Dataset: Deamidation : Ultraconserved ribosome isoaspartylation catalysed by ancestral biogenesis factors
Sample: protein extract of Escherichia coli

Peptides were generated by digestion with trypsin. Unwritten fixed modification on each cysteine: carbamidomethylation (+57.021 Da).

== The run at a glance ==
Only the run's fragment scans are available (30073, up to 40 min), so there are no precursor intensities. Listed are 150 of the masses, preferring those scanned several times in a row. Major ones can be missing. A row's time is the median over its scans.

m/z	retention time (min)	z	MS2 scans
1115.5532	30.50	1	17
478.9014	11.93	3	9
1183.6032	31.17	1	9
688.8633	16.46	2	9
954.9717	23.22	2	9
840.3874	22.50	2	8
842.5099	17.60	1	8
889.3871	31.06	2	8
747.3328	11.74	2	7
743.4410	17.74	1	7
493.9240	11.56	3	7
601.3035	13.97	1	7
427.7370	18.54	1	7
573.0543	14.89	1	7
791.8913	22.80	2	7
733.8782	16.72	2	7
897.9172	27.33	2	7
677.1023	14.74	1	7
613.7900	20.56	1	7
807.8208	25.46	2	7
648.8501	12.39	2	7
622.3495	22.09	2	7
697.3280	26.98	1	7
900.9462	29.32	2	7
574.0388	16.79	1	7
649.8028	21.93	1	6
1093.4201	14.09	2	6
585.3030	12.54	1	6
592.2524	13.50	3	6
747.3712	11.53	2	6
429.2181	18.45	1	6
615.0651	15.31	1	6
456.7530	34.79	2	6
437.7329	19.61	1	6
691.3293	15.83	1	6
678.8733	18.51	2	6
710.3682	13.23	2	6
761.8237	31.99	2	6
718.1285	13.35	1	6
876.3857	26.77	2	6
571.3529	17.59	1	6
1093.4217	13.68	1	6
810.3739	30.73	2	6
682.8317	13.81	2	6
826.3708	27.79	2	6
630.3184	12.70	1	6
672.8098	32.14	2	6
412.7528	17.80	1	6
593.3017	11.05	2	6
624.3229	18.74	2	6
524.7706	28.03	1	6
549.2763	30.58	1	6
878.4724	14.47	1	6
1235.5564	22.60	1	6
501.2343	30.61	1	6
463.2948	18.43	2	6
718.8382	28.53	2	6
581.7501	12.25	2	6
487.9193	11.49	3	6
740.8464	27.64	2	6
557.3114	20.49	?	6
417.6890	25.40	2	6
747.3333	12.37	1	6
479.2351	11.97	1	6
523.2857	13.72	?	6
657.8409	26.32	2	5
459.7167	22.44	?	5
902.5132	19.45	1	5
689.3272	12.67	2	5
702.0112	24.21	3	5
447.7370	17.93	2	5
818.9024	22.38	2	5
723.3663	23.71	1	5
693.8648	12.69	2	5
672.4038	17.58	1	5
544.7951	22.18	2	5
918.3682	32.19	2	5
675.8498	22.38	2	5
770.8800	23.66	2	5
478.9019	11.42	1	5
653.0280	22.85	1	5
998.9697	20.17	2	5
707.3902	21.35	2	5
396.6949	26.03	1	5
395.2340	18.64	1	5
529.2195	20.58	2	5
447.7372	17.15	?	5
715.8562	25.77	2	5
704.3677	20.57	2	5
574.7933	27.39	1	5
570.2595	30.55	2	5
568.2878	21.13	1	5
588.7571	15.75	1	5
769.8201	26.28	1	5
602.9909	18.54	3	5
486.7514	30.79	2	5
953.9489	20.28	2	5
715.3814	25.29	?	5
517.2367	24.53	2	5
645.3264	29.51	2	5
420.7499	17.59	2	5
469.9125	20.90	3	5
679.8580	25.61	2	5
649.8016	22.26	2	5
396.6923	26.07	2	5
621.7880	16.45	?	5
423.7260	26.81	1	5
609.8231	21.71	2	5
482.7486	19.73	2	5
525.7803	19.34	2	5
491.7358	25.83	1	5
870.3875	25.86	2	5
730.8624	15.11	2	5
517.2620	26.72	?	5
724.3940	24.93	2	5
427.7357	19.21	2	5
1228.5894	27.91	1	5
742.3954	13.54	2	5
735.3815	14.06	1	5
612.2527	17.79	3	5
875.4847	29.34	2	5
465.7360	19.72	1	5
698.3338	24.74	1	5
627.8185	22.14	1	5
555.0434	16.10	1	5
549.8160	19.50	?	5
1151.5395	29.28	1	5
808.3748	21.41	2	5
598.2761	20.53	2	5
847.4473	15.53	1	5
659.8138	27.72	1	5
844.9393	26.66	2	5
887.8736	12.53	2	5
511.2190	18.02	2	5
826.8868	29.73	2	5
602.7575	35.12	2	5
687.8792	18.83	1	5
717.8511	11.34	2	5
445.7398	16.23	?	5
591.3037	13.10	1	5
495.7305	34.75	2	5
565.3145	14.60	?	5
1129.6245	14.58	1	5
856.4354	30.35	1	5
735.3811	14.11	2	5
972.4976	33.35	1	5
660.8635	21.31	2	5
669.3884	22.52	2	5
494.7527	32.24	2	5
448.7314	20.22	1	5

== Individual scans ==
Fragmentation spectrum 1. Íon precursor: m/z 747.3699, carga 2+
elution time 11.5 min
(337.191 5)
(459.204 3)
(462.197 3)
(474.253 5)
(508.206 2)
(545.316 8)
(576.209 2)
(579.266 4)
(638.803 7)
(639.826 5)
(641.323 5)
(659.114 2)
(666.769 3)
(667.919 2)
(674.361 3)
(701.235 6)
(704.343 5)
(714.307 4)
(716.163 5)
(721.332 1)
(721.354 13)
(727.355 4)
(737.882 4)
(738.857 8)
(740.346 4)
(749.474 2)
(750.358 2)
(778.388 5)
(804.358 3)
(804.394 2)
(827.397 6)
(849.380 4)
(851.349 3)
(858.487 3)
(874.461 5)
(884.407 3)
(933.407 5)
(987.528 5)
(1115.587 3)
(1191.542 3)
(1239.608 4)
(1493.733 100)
Likeliest peptide: SQYEQLAEQNRK (0.90)
From: Keratin, type I cytoskeletal 10 (KRT10, P13645, Homo sapiens) (or a close relative), a common contaminant
Annotated peaks: 508.206 b4+ | 545.316 y4+ | 639.826 y10++ | 674.361 y5+ | 738.857 precursor-NH3++ | 858.487 y7+ | 1115.587 y9+ | 1191.542 b10+ | 1493.733 precursor+

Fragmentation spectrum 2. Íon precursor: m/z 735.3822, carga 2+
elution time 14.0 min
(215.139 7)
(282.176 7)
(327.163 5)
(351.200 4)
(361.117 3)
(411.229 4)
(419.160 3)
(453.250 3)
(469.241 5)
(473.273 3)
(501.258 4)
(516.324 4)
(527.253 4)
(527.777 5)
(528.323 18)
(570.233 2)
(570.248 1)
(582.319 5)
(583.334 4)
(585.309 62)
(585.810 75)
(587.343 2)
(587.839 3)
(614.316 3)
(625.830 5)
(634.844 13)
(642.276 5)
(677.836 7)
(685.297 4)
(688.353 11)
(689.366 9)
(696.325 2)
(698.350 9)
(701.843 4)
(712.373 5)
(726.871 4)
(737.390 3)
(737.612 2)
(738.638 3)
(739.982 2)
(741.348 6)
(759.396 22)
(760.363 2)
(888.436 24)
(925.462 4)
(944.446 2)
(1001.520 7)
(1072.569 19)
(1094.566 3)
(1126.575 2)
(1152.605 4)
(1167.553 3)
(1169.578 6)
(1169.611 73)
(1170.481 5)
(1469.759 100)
Likeliest peptide: SNVPALEACPQKR (0.99)
From: Small ribosomal subunit protein uS12 (rpsL, P0A7S5)
Annotated peaks: 361.117 internal EAC | 469.241 b5+ | 501.258 y8++ | 527.777 y9-H2O++ | 528.323 y4+ | 582.319 b6+ | 585.309 y10++ | 585.810 y10++ isotope | 625.830 y11-H2O++ | 634.844 y11++ | 688.353 y5+ | 726.871 precursor-NH3++ | 759.396 y6+ | 888.436 y7+ | 1001.520 y8+ | 1072.569 y9+ | 1152.605 y10-NH3+ | 1167.553 b11+ | 1169.611 y10+ | 1469.759 precursor+

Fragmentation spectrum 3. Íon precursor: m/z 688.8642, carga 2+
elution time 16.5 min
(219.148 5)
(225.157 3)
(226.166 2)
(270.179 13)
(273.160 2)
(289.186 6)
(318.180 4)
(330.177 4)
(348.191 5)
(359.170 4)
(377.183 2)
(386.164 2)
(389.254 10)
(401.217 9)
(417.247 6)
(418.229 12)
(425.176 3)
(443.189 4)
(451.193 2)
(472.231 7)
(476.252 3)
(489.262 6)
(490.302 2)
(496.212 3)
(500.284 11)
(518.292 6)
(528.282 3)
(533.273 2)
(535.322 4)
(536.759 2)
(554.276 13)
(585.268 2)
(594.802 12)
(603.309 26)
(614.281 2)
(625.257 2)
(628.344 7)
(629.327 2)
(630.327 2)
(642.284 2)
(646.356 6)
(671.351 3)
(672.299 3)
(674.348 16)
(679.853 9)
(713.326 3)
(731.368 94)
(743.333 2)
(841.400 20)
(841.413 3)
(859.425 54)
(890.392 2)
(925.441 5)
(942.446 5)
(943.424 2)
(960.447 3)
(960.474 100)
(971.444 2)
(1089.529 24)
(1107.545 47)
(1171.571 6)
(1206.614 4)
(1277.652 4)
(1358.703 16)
Likeliest peptide: VAVFTQGANAEAAK (0.99)
From: Large ribosomal subunit protein uL1 (rplA, P0A7L2)
Annotated peaks: 270.179 b3+ | 289.186 y3+ | 318.180 internal AVF | 348.191 internal VFT | 359.170 internal FTQ-H2O | 377.183 internal FTQ | 386.164 internal ANAE | 389.254 a4+ | 417.247 b4+ | 418.229 y4+ | 472.231 y5-NH3+ | 476.252 internal VFTQ | 489.262 y5+ | 490.302 a5+ | 500.284 b5-H2O+ | 518.292 b5+ | 554.276 y11++ | 594.802 y12-H2O++ | 603.309 y6+ | 628.344 b6-H2O+ | 629.327 b6-NH3+ | 630.327 y13-H2O++ | 646.356 b6+ | 674.348 y7+ | 679.853 precursor-H2O++ | 731.368 y8+ | 841.413 y9-H2O+ | 859.425 y9+ | 960.474 y10+ | 1089.529 y11-H2O+ | 1107.545 y11+ | 1206.614 y12+ | 1277.652 y13+

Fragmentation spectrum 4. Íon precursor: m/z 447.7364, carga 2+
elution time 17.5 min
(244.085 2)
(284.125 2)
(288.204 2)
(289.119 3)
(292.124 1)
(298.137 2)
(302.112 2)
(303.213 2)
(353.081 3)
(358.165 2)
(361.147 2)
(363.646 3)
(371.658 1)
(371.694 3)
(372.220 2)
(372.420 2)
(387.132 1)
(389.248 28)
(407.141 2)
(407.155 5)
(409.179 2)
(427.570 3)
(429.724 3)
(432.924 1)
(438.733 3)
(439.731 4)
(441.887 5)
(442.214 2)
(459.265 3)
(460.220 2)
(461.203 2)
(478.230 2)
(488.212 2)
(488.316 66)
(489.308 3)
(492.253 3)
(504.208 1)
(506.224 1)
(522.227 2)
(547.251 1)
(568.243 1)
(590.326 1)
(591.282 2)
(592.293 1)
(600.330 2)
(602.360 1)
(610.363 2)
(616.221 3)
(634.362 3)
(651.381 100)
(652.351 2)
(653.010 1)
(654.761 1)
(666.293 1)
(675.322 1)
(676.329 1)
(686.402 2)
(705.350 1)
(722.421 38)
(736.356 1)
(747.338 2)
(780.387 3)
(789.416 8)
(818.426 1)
Likeliest peptide: DGAYVTLR (0.99)
From: Large ribosomal subunit protein uL2 (rplB, P60424)
Annotated peaks: 288.204 y2+ | 372.220 y3-NH3+ | 389.248 y3+ | 407.155 b4+ | 438.733 precursor-H2O++ | 478.230 a5+ | 488.212 b5-H2O+ | 488.316 y4+ | 506.224 b5+ | 634.362 y5-NH3+ | 651.381 y5+ | 722.421 y6+

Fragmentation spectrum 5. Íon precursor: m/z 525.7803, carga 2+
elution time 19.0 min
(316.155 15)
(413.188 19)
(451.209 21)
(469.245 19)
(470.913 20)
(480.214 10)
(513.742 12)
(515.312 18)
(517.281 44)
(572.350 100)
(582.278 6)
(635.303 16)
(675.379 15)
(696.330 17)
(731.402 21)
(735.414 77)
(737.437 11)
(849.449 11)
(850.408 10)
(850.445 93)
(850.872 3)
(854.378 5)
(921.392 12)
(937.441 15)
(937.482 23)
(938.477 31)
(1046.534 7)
Likeliest peptide: LSDYGVQLR (0.99)
From: Small ribosomal subunit protein uS4 (rpsD, P0A7W0)
Annotated peaks: 316.155 b3+ | 469.245 y8++ | 572.350 y5+ | 635.303 b6+ | 735.414 y6+ | 850.445 y7+ | 937.482 y8+

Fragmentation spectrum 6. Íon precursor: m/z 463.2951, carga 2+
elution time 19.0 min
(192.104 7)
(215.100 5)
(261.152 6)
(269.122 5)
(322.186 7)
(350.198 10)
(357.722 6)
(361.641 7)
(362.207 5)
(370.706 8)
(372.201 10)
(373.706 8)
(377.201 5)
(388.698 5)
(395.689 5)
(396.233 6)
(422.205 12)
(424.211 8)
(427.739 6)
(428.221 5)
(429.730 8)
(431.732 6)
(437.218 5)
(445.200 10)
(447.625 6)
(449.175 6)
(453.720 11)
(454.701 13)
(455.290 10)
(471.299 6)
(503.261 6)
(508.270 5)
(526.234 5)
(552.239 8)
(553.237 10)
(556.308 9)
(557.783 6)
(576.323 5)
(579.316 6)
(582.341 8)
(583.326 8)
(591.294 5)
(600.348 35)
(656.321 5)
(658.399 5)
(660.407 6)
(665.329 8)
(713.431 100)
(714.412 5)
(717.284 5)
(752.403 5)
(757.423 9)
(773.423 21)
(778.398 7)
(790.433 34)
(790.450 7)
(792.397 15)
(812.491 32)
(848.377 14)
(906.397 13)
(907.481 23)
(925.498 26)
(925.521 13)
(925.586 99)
Likeliest peptide: IVIERPAK (0.95)
From: Small ribosomal subunit protein uS3 (rpsC, P0A7V5)
Annotated peaks: 455.290 b4+ | 471.299 y4+ | 582.341 y5-H2O+ | 583.326 y5-NH3+ | 600.348 y5+ | 713.431 y6+ | 812.491 y7+ | 925.586 precursor+

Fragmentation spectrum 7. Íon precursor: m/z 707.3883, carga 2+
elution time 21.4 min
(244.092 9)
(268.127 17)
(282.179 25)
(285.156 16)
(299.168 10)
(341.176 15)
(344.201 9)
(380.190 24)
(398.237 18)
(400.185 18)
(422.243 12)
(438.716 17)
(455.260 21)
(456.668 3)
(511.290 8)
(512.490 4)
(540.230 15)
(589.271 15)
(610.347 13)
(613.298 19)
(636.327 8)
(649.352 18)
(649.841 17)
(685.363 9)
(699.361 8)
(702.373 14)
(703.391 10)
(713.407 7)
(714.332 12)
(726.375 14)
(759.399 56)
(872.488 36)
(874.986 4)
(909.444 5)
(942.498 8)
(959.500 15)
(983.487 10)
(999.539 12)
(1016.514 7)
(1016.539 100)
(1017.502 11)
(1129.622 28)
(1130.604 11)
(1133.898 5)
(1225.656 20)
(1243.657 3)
Likeliest peptide: VANLGSLGDQVNVK (0.99)
From: Large ribosomal subunit protein bL9 (rplI, P0A7R3)
Annotated peaks: 244.092 internal DQ | 268.127 b3-NH3+ | 285.156 b3+ | 398.237 b4+ | 400.185 internal GDQV | 455.260 b5+ | 649.352 y13-NH3++ | 685.363 y6-NH3+ | 702.373 y6+ | 759.399 y7+ | 872.488 y8+ | 942.498 y9-NH3+ | 959.500 y9+ | 1016.539 y10+ | 1129.622 y11+ | 1225.656 y12-H2O+ | 1243.657 y12+

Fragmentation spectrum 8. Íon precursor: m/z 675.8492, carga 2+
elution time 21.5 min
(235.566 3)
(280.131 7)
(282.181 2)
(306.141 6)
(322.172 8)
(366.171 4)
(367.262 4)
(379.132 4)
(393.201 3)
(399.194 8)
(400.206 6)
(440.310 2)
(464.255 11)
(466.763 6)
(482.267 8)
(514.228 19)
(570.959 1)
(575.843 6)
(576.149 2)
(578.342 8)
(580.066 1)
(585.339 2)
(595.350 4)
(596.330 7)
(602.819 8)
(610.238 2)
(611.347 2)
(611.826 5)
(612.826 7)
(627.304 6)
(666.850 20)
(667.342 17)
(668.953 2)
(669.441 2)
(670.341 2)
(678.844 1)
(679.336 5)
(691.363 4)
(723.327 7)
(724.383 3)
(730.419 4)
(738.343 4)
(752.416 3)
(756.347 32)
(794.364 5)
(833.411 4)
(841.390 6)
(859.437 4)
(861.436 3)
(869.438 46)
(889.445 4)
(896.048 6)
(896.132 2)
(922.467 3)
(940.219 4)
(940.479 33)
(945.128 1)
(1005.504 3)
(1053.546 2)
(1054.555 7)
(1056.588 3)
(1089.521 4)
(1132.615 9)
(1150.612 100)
Likeliest peptide: EAPLAIELDHDK (0.99)
From: Large ribosomal subunit protein bL25 (rplY, Q8XE69)
Annotated peaks: 280.131 b3-H2O+ | 282.181 internal APL | 399.194 y3+ | 464.255 b5-H2O+ | 482.267 b5+ | 514.228 y4+ | 595.350 b6+ | 602.819 y11-NH3++ | 627.304 y5+ | 666.850 precursor-H2O++ | 667.342 precursor-NH3++ | 724.383 b7+ | 738.343 y6-H2O+ | 756.347 y6+ | 869.438 y7+ | 922.467 y8-H2O+ | 940.479 y8+ | 1053.546 y9+ | 1132.615 y10-H2O+ | 1150.612 y10+

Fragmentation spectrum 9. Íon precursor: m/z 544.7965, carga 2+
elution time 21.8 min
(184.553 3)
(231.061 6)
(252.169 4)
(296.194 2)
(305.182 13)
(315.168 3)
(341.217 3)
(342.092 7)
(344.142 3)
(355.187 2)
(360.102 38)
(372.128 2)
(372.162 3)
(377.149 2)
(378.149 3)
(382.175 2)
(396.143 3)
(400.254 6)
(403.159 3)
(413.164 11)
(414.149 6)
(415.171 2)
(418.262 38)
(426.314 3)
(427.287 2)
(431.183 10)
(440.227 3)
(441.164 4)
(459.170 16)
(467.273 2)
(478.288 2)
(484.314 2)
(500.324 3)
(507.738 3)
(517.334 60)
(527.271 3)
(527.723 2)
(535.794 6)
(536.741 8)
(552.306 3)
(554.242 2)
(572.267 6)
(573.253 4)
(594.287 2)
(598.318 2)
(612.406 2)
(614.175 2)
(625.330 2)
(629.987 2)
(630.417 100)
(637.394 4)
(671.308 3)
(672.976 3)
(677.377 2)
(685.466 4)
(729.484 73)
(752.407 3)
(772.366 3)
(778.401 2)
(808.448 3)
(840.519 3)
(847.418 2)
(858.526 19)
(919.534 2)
Likeliest peptide: DDEVIVLTGK (0.99)
From: Large ribosomal subunit protein uL24 (rplX, P60625)
Annotated peaks: 231.061 b2+ | 305.182 y3+ | 342.092 b3-H2O+ | 344.142 internal DEV | 360.102 b3+ | 400.254 y4-H2O+ | 418.262 y4+ | 427.287 internal IVLT | 441.164 b4-H2O+ | 459.170 b4+ | 517.334 y5+ | 535.794 precursor-H2O++ | 554.242 b5-H2O+ | 612.406 y6-H2O+ | 630.417 y6+ | 729.484 y7+ | 840.519 y8-H2O+ | 858.526 y8+

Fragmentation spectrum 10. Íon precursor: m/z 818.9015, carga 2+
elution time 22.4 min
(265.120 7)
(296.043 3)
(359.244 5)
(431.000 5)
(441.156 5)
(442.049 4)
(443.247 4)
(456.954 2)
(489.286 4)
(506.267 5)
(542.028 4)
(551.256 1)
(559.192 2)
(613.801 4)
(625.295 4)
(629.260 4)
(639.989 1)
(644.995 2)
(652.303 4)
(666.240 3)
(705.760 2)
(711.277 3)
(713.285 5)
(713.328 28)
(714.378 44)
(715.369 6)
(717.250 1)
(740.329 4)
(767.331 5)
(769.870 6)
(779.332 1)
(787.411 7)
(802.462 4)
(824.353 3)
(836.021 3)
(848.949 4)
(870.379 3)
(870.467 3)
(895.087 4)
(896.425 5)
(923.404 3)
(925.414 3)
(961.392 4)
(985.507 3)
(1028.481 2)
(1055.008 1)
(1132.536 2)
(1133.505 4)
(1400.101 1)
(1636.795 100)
Likeliest peptide: VLYEM(ox)DGVPEELAR (0.90)
From: Large ribosomal subunit protein uL16 (rplP, P0ADY9)
Annotated peaks: 359.244 y3+ | 652.303 b5+ | 714.378 y6+ | 767.331 b6+ | 824.353 b7+ | 870.467 y8+ | 923.404 b8+ | 985.507 y9+ | 1132.536 y10+ | 1636.795 precursor+

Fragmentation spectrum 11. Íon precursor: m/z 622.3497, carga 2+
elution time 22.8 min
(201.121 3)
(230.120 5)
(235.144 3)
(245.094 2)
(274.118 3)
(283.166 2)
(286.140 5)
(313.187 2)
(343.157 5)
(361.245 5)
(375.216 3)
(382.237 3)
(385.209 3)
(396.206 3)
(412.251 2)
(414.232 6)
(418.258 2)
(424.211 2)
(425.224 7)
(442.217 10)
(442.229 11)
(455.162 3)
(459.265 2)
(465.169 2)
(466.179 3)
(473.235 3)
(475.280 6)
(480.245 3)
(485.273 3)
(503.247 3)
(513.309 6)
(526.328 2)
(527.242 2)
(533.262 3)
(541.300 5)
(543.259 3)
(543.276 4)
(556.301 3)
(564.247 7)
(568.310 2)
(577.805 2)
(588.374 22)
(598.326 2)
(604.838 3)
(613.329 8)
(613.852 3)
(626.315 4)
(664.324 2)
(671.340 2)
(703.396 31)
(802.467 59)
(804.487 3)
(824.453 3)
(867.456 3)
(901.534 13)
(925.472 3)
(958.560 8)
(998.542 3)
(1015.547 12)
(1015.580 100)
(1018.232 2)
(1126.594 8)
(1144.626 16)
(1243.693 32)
Likeliest peptide: VEGGVVDLNTLK (0.99)
From: Large ribosomal subunit protein uL15 (rplO, P02413)
Annotated peaks: 201.121 a2+ | 286.140 b3+ | 313.187 internal GGVV | 343.157 b4+ | 361.245 y3+ | 414.232 a5+ | 442.229 b5+ | 475.280 y4+ | 541.300 b6+ | 588.374 y5+ | 703.396 y6+ | 802.467 y7+ | 901.534 y8+ | 958.560 y9+ | 998.542 y10-NH3+ | 1015.580 y10+ | 1126.594 y11-H2O+ | 1144.626 y11+ | 1243.693 precursor+

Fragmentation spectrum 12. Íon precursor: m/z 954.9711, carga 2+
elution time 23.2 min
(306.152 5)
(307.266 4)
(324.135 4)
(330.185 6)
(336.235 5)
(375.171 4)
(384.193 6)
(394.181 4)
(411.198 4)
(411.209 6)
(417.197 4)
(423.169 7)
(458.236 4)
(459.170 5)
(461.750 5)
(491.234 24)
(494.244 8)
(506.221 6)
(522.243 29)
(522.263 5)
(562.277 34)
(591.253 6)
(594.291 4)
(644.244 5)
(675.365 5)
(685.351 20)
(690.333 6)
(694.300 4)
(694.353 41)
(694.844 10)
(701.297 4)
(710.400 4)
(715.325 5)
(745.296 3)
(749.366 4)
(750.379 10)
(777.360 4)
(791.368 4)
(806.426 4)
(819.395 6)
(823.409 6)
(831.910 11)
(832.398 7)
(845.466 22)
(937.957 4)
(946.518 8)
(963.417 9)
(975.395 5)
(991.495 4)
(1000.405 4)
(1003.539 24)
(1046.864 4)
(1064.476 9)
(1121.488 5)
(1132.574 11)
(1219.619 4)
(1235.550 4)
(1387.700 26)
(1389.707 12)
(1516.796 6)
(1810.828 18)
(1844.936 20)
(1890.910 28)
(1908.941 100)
Likeliest peptide: VFM(ox)QPASEGTGIIAGGAMR (0.99)
From: Small ribosomal subunit protein uS5 (rpsE, P0A7W3)
Annotated peaks: 394.181 b3+ | 417.197 y4-NH3+ | 423.169 internal FM(ox)Q | 491.234 y5+ | 494.244 a4+ | 522.243 b4+ | 562.277 y6+ | 675.365 y7+ | 685.351 y15-H2O++ | 690.333 b6+ | 694.353 y15++ | 749.366 y16-H2O++ | 777.360 b7+ | 831.910 y17++ | 845.466 y9+ | 946.518 y10+ | 963.417 b9+ | 1003.539 y11+ | 1064.476 b10+ | 1121.488 b11+ | 1132.574 y12+ | 1219.619 y13+ | 1387.700 y15+ | 1908.941 precursor+

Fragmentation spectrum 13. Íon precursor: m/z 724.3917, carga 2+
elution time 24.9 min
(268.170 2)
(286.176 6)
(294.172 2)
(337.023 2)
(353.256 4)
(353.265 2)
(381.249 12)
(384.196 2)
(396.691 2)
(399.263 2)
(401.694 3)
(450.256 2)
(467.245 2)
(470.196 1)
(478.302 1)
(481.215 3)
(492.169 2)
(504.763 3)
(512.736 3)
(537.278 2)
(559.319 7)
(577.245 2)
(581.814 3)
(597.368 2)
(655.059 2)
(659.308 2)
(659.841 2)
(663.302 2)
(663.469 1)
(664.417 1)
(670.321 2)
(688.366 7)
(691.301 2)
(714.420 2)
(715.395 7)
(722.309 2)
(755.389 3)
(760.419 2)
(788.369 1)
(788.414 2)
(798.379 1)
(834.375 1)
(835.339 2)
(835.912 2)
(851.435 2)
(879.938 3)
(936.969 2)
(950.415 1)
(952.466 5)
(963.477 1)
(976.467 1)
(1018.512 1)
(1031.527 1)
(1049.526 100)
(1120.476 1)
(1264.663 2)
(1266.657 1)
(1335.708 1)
Likeliest peptide: LATLPTYEEAIAR (0.99)
From: Large ribosomal subunit protein uL10 (rplJ, P0A7J5)
Annotated peaks: 268.170 b3-H2O+ | 286.176 b3+ | 381.249 b4-H2O+ | 399.263 b4+ | 478.302 b5-H2O+ | 559.319 y5+ | 581.814 y10++ | 597.368 b6+ | 688.366 y6+ | 715.395 precursor-H2O++ | 760.419 b7+ | 851.435 y7+ | 952.466 y8+ | 1018.512 b9+ | 1031.527 y9-H2O+ | 1049.526 y9+

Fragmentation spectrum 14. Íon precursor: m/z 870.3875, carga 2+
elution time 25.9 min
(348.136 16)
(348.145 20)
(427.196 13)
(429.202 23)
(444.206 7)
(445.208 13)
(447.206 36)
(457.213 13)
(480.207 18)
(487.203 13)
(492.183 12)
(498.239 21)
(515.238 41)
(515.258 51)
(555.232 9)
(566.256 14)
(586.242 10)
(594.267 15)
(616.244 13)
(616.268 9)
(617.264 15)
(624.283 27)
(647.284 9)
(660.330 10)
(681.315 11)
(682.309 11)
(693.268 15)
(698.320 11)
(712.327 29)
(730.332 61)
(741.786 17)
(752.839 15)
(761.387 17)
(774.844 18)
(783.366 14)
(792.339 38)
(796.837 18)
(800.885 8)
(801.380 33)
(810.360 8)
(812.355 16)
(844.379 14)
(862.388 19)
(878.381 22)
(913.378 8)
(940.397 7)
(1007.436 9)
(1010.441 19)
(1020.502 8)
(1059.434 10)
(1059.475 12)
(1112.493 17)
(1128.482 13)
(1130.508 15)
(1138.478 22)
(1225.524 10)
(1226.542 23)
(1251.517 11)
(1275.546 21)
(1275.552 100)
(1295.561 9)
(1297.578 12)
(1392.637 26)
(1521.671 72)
Likeliest peptide: SQDLASQAEESFVEAE (0.99)
From: Small ribosomal subunit protein uS2 (rpsB, P0A7V2)
Annotated peaks: 348.136 y3+ | 429.202 y4-H2O+ | 444.206 b4+ | 447.206 y4+ | 515.238 b5+ | 594.267 y5+ | 681.315 y6+ | 712.327 b7-H2O+ | 730.332 b7+ | 783.366 b8-H2O+ | 792.339 y7-H2O+ | 801.380 b8+ | 810.360 y7+ | 913.378 b9-NH3+ | 1010.441 y9+ | 1059.475 b10+ | 1128.482 b11-H2O+ | 1138.478 y10+ | 1225.524 y11+ | 1275.546 b12-H2O+ | 1392.637 b13+ | 1521.671 b14+

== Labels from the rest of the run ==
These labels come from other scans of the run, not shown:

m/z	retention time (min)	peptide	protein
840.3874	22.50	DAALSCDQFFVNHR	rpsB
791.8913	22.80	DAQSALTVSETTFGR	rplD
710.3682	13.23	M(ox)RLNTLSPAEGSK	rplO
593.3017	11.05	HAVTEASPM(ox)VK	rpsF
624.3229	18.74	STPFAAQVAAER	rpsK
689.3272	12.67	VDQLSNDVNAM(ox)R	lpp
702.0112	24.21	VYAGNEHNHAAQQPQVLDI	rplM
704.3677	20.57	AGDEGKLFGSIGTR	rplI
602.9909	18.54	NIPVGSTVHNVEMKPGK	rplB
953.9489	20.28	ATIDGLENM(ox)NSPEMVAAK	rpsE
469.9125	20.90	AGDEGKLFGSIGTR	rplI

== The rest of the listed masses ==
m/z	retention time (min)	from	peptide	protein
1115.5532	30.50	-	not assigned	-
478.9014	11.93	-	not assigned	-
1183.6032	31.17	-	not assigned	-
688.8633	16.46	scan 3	VAVFTQGANAEAAK	rplA
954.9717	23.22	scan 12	VFM(ox)QPASEGTGIIAGGAMR	rpsE
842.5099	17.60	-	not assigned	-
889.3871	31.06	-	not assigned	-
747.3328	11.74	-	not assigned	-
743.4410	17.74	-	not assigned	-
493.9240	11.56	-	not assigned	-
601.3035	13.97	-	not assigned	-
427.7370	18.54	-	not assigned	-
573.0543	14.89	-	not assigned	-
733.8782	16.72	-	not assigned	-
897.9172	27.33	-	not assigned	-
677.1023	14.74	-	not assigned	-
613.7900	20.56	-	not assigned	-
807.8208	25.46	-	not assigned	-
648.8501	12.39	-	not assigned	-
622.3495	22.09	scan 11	VEGGVVDLNTLK	rplO
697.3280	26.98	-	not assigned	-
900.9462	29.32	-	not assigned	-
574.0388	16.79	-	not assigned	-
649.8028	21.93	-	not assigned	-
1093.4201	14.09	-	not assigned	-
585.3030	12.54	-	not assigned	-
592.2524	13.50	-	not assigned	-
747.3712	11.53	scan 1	SQYEQLAEQNRK	KRT10 of Homo sapiens (or a close relative), a contaminant
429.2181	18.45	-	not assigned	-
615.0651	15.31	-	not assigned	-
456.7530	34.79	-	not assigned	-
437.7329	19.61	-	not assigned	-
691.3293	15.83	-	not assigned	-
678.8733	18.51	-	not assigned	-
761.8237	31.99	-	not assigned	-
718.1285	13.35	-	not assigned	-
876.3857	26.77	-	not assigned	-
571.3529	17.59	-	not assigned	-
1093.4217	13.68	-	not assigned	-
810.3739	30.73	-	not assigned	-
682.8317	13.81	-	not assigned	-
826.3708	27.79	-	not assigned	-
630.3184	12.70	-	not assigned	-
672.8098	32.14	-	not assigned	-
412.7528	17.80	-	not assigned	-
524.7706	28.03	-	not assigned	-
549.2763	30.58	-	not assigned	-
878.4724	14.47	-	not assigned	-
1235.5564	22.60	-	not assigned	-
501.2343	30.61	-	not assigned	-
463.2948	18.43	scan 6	IVIERPAK	rpsC
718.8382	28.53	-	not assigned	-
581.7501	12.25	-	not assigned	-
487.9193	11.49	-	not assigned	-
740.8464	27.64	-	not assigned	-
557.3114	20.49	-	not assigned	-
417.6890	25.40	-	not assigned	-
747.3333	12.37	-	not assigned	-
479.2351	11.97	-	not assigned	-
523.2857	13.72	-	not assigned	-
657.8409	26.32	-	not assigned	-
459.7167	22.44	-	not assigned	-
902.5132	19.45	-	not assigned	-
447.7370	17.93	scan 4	DGAYVTLR	rplB
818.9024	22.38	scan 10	VLYEM(ox)DGVPEELAR	rplP
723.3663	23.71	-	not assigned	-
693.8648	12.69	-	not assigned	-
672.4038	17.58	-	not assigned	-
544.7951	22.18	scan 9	DDEVIVLTGK	rplX
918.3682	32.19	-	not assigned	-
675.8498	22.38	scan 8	EAPLAIELDHDK	rplY
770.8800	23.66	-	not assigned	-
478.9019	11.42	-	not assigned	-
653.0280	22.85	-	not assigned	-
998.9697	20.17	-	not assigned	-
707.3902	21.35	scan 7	VANLGSLGDQVNVK	rplI
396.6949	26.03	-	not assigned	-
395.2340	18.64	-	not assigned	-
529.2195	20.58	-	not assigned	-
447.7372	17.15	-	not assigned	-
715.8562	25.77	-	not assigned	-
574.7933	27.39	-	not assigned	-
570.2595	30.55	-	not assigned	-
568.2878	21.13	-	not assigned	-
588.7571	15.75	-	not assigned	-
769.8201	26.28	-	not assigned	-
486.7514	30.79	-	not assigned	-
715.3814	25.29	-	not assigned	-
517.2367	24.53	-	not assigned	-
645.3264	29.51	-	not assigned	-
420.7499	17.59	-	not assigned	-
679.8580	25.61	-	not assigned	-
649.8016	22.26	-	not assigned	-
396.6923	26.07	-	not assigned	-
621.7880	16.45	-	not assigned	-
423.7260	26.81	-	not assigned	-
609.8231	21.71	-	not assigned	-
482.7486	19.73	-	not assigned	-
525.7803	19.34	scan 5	LSDYGVQLR	rpsD
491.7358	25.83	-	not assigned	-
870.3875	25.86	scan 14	SQDLASQAEESFVEAE	rpsB
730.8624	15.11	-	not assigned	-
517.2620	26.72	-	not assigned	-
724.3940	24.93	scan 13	LATLPTYEEAIAR	rplJ
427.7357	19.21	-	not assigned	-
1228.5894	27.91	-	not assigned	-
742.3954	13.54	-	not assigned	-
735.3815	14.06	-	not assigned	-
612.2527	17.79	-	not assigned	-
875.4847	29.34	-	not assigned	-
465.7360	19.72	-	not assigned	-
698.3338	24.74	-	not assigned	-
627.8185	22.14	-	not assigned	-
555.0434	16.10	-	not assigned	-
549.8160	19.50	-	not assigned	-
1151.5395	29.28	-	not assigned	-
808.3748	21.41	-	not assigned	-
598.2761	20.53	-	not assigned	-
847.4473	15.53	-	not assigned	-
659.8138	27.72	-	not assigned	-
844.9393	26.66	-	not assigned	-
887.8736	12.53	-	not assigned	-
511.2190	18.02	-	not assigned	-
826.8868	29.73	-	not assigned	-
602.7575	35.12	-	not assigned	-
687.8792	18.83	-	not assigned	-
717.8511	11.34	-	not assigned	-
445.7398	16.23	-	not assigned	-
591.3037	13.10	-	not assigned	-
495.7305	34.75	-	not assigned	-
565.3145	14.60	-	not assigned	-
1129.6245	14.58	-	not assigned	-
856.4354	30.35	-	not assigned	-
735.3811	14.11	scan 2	SNVPALEACPQKR	rpsL
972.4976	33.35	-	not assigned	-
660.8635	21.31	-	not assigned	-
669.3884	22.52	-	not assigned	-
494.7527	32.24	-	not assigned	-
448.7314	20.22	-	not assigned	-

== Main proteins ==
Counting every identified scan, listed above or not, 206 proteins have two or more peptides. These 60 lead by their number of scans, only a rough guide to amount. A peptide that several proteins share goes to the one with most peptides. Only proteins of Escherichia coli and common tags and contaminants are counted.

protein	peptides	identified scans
Large ribosomal subunit protein uL2 (rplB, P60424)	21	155
Keratin, type I cytoskeletal 10 (KRT10, P13645, Homo sapiens), a common contaminant	32	116
Keratin, type II cytoskeletal 1 (KRT1, P04264, Homo sapiens), a common contaminant	30	89
Small ribosomal subunit protein uS2 (rpsB, P0A7V2)	17	77
Small ribosomal subunit protein uS3 (rpsC, P0A7V5)	19	70
Small ribosomal subunit protein uS5 (rpsE, P0A7W3)	18	68
Small ribosomal subunit protein uS4 (rpsD, P0A7W0)	20	52
Small ribosomal subunit protein bS1 (rpsA, P0AG69)	20	45
Large ribosomal subunit protein bL9 (rplI, P0A7R3)	16	45
Large ribosomal subunit protein uL4 (rplD, P60725)	15	40
Large ribosomal subunit protein uL1 (rplA, P0A7L2)	9	38
ATP-dependent RNA helicase DeaD (deaD, Q8XA87)	20	37
Large ribosomal subunit protein uL6 (rplF, P0AG57)	14	37
Large ribosomal subunit protein bL12 (rplL, P0A7K4)	9	36
Small ribosomal subunit protein uS7 (rpsG, P66607)	12	35
Albumin (ALB, P02768, Homo sapiens), a common contaminant	11	34
Large ribosomal subunit protein uL11 (rplK, P0A7J9)	6	34
DNA-directed RNA polymerase subunit beta' (rpoC, P0A8T8)	20	32
Large ribosomal subunit protein uL10 (rplJ, P0A7J5)	13	31
Small ribosomal subunit protein uS11 (rpsK, P0A7S1)	15	30
Small ribosomal subunit protein bS6 (rpsF, P0A4D1)	11	30
Large ribosomal subunit protein uL24 (rplX, P60625)	9	30
Large ribosomal subunit protein uL14 (rplN, P0ADY5)	11	28
Large ribosomal subunit protein uL3 (rplC, P60440)	10	28
Trypsin (P00761, Sus scrofa), a common contaminant	10	27
Trigger factor (tig, P0A851)	18	26
Large ribosomal subunit protein uL5 (rplE, P62401)	13	23
Large ribosomal subunit protein uL15 (rplO, P02413)	7	22
Keratin, type I cytoskeletal 9 (KRT9, P35527, Homo sapiens), a common contaminant	16	21
Outer membrane protein A (ompA, P0A911)	10	20
Large ribosomal subunit protein uL13 (rplM, P0AA12)	8	20
Large ribosomal subunit protein bL25 (rplY, Q8XE69)	6	20
Small ribosomal subunit protein uS12 (rpsL, P0A7S5)	5	19
DNA-directed RNA polymerase subunit beta (rpoB, P0A8V4)	15	17
Polyribonucleotide nucleotidyltransferase (pnp, Q8X9M3)	9	17
Small ribosomal subunit protein uS13 (rpsM, P0A7T1)	9	17
Small ribosomal subunit protein uS14 (rpsN, P0AG61)	5	17
Protein HflK (hflK, P0ABC8)	10	16
Outer membrane porin C (ompC, P06996)	10	16
Large ribosomal subunit protein bL19 (rplS, P0A7K8)	7	15
Small ribosomal subunit protein uS10 (rpsJ, P0A7R7)	6	14
Small ribosomal subunit protein uS9 (rpsI, P0A7X5)	6	14
Large ribosomal subunit protein bL17 (rplQ, P0AG46)	5	14
Ribonuclease E (rne, P21513)	9	13
Respiratory nitrate reductase 1 alpha chain (narG, P09152)	12	12
Bifunctional aldehyde-alcohol dehydrogenase AdhE (adhE, P0A9Q8)	9	12
ATP-dependent zinc metalloprotease FtsH (ftsH, Q8X9L0)	8	12
Keratin, type I cytoskeletal 14 (KRT14, P02533, Homo sapiens), a common contaminant	8	12
ATP synthase subunit beta (atpD, P0ABB6)	7	12
Small ribosomal subunit protein bS16 (rpsP, P0A7T5)	5	12
Large ribosomal subunit protein uL18 (rplR, P0C020)	4	12
Keratin, type II cytoskeletal 2 epidermal (KRT2, P35908, Homo sapiens), a common contaminant	11	11
Pyruvate dehydrogenase E1 component (aceE, P0AFG9)	8	11
Poly(A) polymerase I (pcnB, P0ABF3)	7	11
Large ribosomal subunit protein uL22 (rplV, P61177)	5	11
Large ribosomal subunit protein uL16 (rplP, P0ADY9)	3	11
Glycerol kinase (glpK, P0A6F4)	9	10
Fumarate reductase flavoprotein subunit (frdA, P00363)	9	10
Chaperonin GroEL (groEL, P0A6F7)	8	10
Protein HemX (hemX, P09127)	6	10